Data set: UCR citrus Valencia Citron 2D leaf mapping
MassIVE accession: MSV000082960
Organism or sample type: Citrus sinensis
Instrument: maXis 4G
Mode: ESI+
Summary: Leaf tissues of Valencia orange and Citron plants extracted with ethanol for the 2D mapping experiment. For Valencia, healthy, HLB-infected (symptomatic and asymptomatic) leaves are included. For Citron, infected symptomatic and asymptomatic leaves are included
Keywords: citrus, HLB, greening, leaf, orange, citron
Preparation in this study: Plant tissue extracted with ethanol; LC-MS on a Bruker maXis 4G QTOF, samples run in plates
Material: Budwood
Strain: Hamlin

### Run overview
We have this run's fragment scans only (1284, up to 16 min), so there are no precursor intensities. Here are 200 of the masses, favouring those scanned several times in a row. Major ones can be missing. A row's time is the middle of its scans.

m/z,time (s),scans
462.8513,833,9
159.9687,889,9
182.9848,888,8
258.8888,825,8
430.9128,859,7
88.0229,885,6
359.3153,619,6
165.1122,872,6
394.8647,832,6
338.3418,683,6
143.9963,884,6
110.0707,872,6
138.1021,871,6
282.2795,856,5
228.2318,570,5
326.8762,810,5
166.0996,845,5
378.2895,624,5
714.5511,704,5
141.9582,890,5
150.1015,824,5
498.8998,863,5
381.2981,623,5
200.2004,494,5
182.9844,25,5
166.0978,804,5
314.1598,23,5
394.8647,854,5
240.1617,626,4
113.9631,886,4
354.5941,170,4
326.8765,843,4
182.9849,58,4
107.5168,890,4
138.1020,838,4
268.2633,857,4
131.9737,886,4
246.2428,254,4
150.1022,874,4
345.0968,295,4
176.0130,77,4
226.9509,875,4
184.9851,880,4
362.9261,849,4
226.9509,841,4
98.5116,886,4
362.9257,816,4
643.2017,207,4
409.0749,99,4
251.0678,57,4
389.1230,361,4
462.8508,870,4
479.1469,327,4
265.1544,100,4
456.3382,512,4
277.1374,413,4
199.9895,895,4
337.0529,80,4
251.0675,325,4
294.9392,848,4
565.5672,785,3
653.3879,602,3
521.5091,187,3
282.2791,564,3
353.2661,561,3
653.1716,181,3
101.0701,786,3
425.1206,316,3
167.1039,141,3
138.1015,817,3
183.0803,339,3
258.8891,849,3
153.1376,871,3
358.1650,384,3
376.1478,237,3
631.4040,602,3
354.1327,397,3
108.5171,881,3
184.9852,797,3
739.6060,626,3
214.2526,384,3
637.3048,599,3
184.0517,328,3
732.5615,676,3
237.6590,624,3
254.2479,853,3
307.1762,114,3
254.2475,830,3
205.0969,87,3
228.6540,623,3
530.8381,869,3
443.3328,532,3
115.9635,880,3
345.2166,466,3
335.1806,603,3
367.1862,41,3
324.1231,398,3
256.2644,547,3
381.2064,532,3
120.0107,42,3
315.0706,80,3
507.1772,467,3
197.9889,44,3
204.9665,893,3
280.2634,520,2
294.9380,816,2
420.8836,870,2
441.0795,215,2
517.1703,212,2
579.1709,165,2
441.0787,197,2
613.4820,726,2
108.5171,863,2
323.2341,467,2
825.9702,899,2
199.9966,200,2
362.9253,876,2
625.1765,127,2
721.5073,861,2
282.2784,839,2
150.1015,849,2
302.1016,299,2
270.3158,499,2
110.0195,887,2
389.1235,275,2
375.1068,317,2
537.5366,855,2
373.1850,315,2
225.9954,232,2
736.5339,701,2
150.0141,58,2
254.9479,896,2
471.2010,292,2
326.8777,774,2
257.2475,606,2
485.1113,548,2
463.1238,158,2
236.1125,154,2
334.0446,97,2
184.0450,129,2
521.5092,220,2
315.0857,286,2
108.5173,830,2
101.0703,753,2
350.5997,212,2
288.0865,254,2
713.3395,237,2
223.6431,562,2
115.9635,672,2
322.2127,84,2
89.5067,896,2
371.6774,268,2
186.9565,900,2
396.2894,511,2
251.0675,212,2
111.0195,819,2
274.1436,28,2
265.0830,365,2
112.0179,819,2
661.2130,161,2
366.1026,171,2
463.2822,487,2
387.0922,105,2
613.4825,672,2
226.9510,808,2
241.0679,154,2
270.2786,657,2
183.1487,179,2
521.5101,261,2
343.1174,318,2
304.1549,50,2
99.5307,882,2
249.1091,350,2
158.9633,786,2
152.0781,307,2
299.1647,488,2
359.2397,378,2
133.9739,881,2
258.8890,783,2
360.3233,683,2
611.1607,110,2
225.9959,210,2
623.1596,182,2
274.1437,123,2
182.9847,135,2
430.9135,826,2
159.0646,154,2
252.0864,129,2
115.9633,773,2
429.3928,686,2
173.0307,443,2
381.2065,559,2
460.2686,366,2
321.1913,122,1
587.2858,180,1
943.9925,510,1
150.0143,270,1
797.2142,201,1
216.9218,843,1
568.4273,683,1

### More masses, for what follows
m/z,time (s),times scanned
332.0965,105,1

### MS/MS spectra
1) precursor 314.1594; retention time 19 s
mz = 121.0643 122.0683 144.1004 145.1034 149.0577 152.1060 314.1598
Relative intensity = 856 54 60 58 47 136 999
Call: Ion C15H24NO6+, likely [M+H]+ of C15H23NO6; structure open. This scan alone may not settle the call.
Chance of each structure for C15H23NO6 [M+H]+: CNCCc1ccc(OC2OC(CO)C(O)C(O)C2O)cc1 (in silico), p=0.17; none of these, p=0.83
Annotated peaks: 314.1598 C15H24NO6+ (precursor); 152.1060 C9H14NO+; 144.1004 C7H14NO2+; 121.0643 C8H9O+

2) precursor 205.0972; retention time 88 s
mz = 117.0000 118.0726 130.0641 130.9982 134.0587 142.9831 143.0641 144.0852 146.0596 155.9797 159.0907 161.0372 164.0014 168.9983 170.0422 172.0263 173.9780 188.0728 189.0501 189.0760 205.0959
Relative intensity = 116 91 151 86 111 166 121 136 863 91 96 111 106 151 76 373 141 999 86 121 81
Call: Ion C11H13N2O2+, likely [M+H]+ of C11H12N2O2; structure open.

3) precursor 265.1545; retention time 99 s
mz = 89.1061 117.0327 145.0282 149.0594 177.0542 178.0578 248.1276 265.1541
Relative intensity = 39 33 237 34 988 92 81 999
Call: C14H20N2O3, seen as [M+H]+. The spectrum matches Feruloylputrescine, c1(OC)cc(C=CC(=O)NCCCCN)ccc1O (MSI level 2).
Annotated peaks: 265.1541 C14H21N2O3+ (precursor); 248.1276 C14H18NO3+ (loss of NH3); 177.0542 C10H9O3+ feruloyl acylium; 149.0594 C9H9O2+ (piece *C=Cc1ccc(O)c(OC)c1); 145.0282 C9H5O2+; 117.0327 C8H5O+; 89.1061 C4H13N2+ (piece *NCCCCN)

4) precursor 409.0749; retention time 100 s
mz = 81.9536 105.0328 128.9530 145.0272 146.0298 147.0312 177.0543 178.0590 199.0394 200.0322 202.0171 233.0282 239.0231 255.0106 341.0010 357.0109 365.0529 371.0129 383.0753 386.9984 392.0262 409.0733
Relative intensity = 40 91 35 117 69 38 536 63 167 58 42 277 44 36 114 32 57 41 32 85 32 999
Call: Likely O-Feruloylgalactaric acid, COc1cc(C=CC(=O)OC(C(=O)O)C(O)C(O)C(O)C(=O)O)ccc1O (C16H18O11, [M+Na]+). This scan alone may not settle the call.
Chance of each structure for C16H18O11 [M+Na]+: O-Feruloylgalactaric acid, COc1cc(C=CC(=O)OC(C(=O)O)C(O)C(O)C(O)C(=O)O)ccc1O, p=0.79; none of these, p=0.21
Annotated peaks: 409.0733 C16H18NaO11+ (precursor); 255.0106 C8H8NaO8+; 233.0282 C8H9O8+; 177.0543 C10H9O3+ feruloyl acylium; 145.0272 C9H5O2+; 105.0328 C7H5O+

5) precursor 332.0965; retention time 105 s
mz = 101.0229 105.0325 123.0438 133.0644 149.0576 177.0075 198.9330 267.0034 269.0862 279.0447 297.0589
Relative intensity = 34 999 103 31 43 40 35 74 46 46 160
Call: Tentatively 2-benzoyloxy-3,4,5-trihydroxyhexanedioic acid, O=C(OC(C(=O)O)C(O)C(O)C(O)C(=O)O)c1ccccc1 (C13H14O9, [M+NH4]+).
Chance of each structure for C13H14O9 [M+NH4]+: 2-benzoyloxy-3,4,5-trihydroxyhexanedioic acid, O=C(OC(C(=O)O)C(O)C(O)C(O)C(=O)O)c1ccccc1, p=0.53; none of these, p=0.47
Annotated peaks: 297.0589 C13H13O8+ (loss of H2O + NH3); 123.0438 C7H7O2+; 105.0325 C7H5O+

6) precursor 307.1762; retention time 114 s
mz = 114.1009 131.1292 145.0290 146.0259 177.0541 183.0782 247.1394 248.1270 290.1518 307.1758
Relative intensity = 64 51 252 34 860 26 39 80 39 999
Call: Ion C15H23N4O3+, likely [M+H]+ of C15H22N4O3; structure open. This scan alone may not settle the call.
Chance of each structure for C15H22N4O3 [M+H]+: Feruloyl agmatine, COc1cc(C=CC(=O)NCCCCNC(=N)N)ccc1O, p=0.15; none of these, p=0.85
Annotated peaks: 307.1758 C15H23N4O3+ (precursor); 248.1270 C14H18NO3+ (loss of CH5N3); 177.0541 C10H9O3+; 131.1292 C5H15N4+

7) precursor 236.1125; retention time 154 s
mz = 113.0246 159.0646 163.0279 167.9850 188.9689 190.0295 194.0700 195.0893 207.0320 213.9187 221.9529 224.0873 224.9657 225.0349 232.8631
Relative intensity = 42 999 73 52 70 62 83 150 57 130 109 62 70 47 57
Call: Likely triacetin, CC(=O)OCC(COC(C)=O)OC(C)=O (C9H14O6, [M+NH4]+). This scan alone may not settle the call.
Chance of each structure for C9H14O6 [M+NH4]+: triacetin, CC(=O)OCC(COC(C)=O)OC(C)=O, p=0.83; none of these, p=0.17
Annotated peaks: 159.0646 C7H11O4+ (loss of C2H7NO2)

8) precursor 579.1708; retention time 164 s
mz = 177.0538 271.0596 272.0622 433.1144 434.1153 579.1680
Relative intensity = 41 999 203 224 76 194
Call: [M+H]+ of C27H30O14; a weak lead is Isorhoifolin, CC1OC(OCC2OC(Oc3cc(O)c4c(=O)cc(-c5ccc(O)cc5)oc4c3)C(O)C(O)C2O)C(O)C(O)C1O or something close to it.
Annotated peaks: 579.1680 C27H31O14+ (precursor); 271.0596 C15H11O5+; 177.0538 C10H9O3+

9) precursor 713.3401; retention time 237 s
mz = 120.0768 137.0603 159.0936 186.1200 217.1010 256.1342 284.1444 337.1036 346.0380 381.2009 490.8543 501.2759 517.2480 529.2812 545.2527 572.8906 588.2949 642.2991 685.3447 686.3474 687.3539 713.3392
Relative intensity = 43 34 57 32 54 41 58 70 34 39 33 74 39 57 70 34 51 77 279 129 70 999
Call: Ion C37H45N8O7+, likely [M+H]+ of C37H44N8O7; structure open. Likely class: Carboxylic acids and derivatives. This scan alone may not settle the call.
Chance of each structure for C37H44N8O7 [M+H]+: CC1NC(=O)CNC(=O)CNC(=O)C(Cc2ccccc2)NC(=O)C(Cc2c[nH]c3ccccc23)NC(=O)C2CCCN2C(=O)C2CCCN2C1=O (in silico), p=0.19; none of these, p=0.81
Annotated peaks: 713.3392 C37H45N8O7+ (precursor); 685.3447 C36H45N8O6+ (loss of CO); 642.2991 C34H40N7O6+ (loss of C3H5NO); 588.2949 C36H38N5O3+; 545.2527 C34H33N4O3+; 517.2480 C23H33N8O6+; 337.1036 C16H13N6O3+; 217.1010 C17H13+; 120.0768 C3H10N3O2+

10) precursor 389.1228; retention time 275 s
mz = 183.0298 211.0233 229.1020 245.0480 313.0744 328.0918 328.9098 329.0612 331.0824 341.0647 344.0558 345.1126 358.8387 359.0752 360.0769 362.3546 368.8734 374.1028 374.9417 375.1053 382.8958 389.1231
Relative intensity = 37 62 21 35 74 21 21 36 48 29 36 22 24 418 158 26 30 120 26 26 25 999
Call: Ion C20H21O8+, likely [M+H]+ of C20H20O8; structure open. Likely class: Flavonoids.
Annotated peaks: 389.1231 C20H21O8+ (precursor); 359.0752 C18H15O8+ (loss of C2H6); 341.0647 C18H13O7+; 211.0233 C9H7O6+

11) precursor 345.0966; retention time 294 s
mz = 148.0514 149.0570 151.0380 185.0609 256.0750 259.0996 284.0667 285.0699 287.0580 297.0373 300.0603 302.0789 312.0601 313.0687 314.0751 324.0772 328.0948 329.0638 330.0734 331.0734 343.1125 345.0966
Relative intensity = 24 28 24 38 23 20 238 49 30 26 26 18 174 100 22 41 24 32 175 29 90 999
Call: Ion C18H17O7+, likely [M+H]+ of C18H16O7; structure open.

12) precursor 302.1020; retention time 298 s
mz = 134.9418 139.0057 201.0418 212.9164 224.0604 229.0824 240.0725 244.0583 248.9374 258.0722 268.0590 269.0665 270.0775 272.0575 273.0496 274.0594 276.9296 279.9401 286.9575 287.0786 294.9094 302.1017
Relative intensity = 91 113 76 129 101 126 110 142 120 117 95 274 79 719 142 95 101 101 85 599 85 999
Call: Ion C16H16NO5+, likely [M+H]+ of C16H15NO5; structure open.

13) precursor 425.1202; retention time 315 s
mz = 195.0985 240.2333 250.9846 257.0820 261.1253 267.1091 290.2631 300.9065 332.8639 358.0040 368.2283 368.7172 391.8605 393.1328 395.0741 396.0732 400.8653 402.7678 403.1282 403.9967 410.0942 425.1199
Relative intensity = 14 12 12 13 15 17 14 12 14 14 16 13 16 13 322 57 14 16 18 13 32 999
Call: Ion C21H22NaO8+, likely [M+Na]+ of C21H22O8; structure open.

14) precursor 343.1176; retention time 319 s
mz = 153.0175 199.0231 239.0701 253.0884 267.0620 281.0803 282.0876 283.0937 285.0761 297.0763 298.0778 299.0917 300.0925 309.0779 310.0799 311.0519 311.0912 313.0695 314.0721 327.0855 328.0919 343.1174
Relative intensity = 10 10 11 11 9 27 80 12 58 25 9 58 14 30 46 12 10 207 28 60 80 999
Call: Scutellarein tetramethyl ether, COc1ccc(-c2cc(=O)c3c(OC)c(OC)c(OC)cc3o2)cc1 or a close isomer (C19H18O6, [M+H]+). Likely class: Flavonoids.
Chance of each structure for C19H18O6 [M+H]+: Scutellarein tetramethyl ether, COc1ccc(-c2cc(=O)c3c(OC)c(OC)c(OC)cc3o2)cc1, p=0.40; 2-(4-hydroxy-3-methylphenyl)-5,6,7-trimethoxychromen-4-one, COc1cc2oc(-c3ccc(O)c(C)c3)cc(=O)c2c(OC)c1OC, p=0.03; none of these, p=0.57
Annotated peaks: 343.1174 C19H19O6+ (precursor); 328.0919 C18H16O6+•; 327.0855 C18H15O6+ (loss of CH4); 313.0695 C17H13O6+ (loss of C2H6); 282.0876 C17H14O4+•; 281.0803 C17H13O4+ (loss of C2H6O2); 239.0701 C15H11O3+; 199.0231 C8H7O6+; 153.0175 C7H5O4+

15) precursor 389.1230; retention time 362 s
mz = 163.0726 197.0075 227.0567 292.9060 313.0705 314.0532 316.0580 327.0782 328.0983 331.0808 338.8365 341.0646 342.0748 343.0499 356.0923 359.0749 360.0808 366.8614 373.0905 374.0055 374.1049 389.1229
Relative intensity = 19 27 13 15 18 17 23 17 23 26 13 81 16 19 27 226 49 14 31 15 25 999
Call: Ion C20H21O8+, likely [M+H]+ of C20H20O8; structure open. Likely class: Flavonoids. This scan alone may not settle the call.
Chance of each structure for C20H20O8 [M+H]+: 5-Demethylnobiletin, COc1ccc(-c2cc(=O)c3c(O)c(OC)c(OC)c(OC)c3o2)cc1OC, p=0.23; UNII-8YB4C23QVN, COc1ccc(-c2cc(=O)c3c(OC)c(OC)c(O)c(OC)c3o2)cc1OC, p=0.08; none of these, p=0.69
Annotated peaks: 389.1229 C20H21O8+ (precursor); 373.0905 C19H17O8+ (loss of CH4); 359.0749 C18H15O8+ (loss of C2H6); 341.0646 C18H13O7+; 197.0075 C8H5O6+

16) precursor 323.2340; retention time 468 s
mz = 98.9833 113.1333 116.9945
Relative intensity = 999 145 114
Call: Ion C16H36O4P+, likely [M+H]+ of C16H35O4P; structure open. Likely class: Organic phosphoric acids and derivatives. This scan alone may not settle the call.
Chance of each structure for C16H35O4P [M+H]+: Bis(2-ethylhexyl) phosphate, CCCCC(CC)COP(=O)(O)OCC(CC)CCCC, p=0.27; none of these, p=0.73
Annotated peaks: 98.9833 H4O4P+

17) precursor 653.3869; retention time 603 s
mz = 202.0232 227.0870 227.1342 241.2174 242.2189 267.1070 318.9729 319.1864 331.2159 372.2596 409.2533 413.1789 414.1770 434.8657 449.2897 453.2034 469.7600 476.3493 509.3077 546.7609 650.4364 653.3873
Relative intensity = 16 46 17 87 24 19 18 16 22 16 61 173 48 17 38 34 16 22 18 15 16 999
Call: Ion C33H58NaO11+, likely [M+Na]+ of C33H58O11; structure open. This scan alone may not settle the call.
Annotated peaks: 653.3873 C33H58NaO11+ (precursor); 413.1789 C20H29O9+; 409.2533 C21H38NaO6+; 319.1864 C17H28NaO4+; 267.1070 C10H19O8+; 227.0870 C9H16NaO5+

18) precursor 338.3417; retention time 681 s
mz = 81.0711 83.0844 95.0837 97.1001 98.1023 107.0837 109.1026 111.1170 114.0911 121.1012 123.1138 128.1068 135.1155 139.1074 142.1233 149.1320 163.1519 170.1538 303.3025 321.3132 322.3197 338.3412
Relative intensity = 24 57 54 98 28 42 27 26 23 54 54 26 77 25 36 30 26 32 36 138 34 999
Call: Ion C22H44NO+, likely [M+H]+ of C22H43NO; structure open. Likely class: Fatty Acyls.
Annotated peaks: 338.3412 C22H44NO+ (precursor); 321.3132 C22H41O+ (loss of NH3); 303.3025 C22H39+ (loss of H2O + NH3); 170.1538 C10H20NO+; 149.1320 C11H17+; 135.1155 C10H15+; 128.1068 C7H14NO+; 121.1012 C9H13+; 114.0911 C6H12NO+; 111.1170 C8H15+; 97.1001 C7H13+; 83.0844 C6H11+

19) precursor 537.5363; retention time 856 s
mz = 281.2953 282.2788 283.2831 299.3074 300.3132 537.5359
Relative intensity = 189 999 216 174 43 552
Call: Ion C34H69N2O2+, likely [M+H]+ of C34H68N2O2; structure open. This scan alone may not settle the call.
Chance of each structure for C34H68N2O2 [M+H]+: N-[2-(hexadecanoylamino)ethyl]hexadecanamide, CCCCCCCCCCCCCCCC(=O)NCCNC(=O)CCCCCCCCCCCCCCC, p=0.46; none of these, p=0.54
Annotated peaks: 537.5359 C34H69N2O2+ (precursor); 282.2788 C18H36NO+

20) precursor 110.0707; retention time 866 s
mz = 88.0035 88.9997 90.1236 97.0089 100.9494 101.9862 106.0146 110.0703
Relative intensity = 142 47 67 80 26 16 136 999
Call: Ion C5H8N3+, likely [M+H]+ of C5H7N3; structure open.

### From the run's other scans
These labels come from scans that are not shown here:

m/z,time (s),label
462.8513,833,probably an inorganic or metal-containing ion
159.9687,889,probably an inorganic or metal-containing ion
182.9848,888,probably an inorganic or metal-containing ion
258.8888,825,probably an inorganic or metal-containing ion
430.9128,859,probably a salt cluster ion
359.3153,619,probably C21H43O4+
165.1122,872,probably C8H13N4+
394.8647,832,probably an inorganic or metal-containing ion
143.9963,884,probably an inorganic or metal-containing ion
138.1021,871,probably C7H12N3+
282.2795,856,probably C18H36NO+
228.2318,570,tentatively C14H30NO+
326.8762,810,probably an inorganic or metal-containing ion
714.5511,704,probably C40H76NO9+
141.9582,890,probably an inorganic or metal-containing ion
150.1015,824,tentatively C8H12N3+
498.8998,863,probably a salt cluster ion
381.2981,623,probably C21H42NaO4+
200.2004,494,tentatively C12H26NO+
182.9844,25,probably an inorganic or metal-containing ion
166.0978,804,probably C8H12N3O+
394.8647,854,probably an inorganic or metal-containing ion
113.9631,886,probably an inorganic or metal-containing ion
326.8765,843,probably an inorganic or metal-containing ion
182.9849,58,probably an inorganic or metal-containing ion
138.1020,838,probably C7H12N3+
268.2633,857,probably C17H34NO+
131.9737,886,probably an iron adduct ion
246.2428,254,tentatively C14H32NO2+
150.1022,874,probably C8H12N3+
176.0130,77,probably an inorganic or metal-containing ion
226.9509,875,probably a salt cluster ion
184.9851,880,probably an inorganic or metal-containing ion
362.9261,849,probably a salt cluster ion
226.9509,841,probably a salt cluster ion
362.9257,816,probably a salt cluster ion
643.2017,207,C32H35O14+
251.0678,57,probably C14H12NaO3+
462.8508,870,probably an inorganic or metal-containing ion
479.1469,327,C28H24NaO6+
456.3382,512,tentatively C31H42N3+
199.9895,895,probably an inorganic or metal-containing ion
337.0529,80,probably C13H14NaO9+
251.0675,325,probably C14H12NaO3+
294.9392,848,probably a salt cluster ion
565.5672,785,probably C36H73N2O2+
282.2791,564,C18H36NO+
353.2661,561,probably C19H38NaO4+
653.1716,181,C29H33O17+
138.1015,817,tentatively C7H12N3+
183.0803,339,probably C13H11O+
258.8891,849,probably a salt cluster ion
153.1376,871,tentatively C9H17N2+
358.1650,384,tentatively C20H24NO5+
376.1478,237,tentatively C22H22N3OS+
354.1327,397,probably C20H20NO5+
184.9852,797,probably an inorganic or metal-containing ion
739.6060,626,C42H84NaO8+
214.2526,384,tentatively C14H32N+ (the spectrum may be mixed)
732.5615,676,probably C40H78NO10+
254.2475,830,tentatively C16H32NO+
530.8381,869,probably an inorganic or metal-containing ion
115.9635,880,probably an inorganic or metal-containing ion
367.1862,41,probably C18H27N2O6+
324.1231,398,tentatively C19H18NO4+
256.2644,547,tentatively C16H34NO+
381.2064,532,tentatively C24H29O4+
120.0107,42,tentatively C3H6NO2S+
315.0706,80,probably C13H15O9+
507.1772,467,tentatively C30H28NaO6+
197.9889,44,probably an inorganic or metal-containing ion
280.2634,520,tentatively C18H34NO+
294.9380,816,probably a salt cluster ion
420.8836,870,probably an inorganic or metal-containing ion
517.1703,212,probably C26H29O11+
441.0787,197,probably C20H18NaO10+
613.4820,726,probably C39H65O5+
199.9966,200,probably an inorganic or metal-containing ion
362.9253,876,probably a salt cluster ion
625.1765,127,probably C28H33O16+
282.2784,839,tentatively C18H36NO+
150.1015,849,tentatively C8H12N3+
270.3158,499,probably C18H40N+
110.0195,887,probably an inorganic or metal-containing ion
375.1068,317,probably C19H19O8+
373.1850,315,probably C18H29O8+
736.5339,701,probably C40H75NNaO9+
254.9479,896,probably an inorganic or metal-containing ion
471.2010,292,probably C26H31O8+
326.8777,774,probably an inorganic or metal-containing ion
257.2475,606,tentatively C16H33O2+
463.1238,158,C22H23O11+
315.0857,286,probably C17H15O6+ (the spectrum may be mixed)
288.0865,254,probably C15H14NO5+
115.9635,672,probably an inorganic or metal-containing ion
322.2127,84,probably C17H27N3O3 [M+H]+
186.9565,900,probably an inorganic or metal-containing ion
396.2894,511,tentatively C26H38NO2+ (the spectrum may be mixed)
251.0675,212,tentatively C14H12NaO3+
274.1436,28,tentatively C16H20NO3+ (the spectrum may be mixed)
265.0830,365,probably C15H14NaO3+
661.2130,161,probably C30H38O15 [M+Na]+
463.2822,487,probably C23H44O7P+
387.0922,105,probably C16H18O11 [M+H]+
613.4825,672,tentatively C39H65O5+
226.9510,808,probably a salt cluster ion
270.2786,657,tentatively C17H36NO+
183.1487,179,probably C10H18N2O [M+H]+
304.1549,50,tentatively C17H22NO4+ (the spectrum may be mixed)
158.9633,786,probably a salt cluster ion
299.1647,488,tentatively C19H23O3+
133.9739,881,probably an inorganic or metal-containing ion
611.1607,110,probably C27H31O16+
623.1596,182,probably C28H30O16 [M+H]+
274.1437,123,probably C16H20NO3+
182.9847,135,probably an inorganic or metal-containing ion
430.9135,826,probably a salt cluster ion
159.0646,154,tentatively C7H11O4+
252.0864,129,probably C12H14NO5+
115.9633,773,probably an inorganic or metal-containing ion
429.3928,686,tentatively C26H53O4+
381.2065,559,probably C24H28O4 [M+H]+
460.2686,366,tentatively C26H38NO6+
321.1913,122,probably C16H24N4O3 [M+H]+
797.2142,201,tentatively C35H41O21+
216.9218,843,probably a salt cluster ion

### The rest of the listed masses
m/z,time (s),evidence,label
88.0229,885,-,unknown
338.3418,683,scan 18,probably C22H43NO [M+H]+
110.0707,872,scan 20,probably C5H7N3 [M+H]+
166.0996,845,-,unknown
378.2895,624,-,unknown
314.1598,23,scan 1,probably C15H23NO6 [M+H]+
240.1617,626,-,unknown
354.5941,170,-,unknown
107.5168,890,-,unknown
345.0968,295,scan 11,probably C18H16O7 [M+H]+
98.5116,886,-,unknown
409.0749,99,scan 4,"likely O-Feruloylgalactaric acid, C16H18O11 [M+Na]+"
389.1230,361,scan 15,probably C20H20O8 [M+H]+
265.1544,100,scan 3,"putatively Feruloylputrescine, C14H20N2O3 [M+H]+"
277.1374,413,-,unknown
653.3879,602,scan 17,probably C33H58O11 [M+Na]+
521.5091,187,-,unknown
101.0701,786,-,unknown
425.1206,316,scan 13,probably C21H22O8 [M+Na]+
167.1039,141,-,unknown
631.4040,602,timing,probably [M+H]+ of the molecule that gives 653.3879 (C33H58O11)
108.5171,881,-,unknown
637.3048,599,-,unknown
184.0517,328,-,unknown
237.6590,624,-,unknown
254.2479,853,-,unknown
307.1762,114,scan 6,probably C15H22N4O3 [M+H]+
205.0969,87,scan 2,probably C11H12N2O2 [M+H]+
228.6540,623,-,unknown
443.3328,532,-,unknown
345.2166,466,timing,probably [M+Na]+ of the molecule that gives 323.2341 (C16H35O4P)
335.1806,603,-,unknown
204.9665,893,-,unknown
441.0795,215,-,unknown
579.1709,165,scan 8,"tentatively Isorhoifolin or an isomer, C27H30O14 [M+H]+"
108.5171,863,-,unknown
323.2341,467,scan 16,probably C16H35O4P [M+H]+
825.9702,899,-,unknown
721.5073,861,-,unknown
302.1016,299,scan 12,probably C16H15NO5 [M+H]+
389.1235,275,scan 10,probably C20H20O8 [M+H]+
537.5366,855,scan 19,probably C34H68N2O2 [M+H]+
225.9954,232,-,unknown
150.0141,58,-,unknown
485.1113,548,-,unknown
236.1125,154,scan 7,"likely triacetin, C9H14O6 [M+NH4]+"
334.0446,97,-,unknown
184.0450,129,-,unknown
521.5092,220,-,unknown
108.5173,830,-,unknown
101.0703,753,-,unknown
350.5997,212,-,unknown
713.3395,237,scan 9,probably C37H44N8O7 [M+H]+
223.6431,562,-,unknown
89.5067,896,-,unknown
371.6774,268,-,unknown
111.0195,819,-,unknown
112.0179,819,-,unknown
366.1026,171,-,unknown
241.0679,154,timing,probably [M+Na]+ of the molecule that gives 236.1125 (likely triacetin)
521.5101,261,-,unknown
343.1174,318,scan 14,"Scutellarein tetramethyl ether or an isomer, C19H18O6 [M+H]+"
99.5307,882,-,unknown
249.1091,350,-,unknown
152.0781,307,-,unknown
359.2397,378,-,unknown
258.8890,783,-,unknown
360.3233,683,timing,probably [M+Na]+ of the molecule that gives 338.3418 (C22H43NO)
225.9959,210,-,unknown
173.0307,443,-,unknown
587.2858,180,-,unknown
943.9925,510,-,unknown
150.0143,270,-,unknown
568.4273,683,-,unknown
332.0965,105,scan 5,"tentatively 2-benzoyloxy-3,4,5-trihydroxyhexanedioic acid, C13H14O9 [M+NH4]+"

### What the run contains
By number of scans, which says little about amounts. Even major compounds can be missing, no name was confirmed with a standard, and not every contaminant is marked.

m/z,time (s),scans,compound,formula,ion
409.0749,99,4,likely O-Feruloylgalactaric acid,C16H18O11,[M+Na]+
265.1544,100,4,putatively Feruloylputrescine,C14H20N2O3,[M+H]+
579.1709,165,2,tentatively Isorhoifolin or an isomer,C27H30O14,[M+H]+
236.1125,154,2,likely triacetin,C9H14O6,[M+NH4]+
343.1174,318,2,Scutellarein tetramethyl ether or an isomer,C19H18O6,[M+H]+
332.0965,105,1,"tentatively 2-benzoyloxy-3,4,5-trihydroxyhexanedioic acid",C13H14O9,[M+NH4]+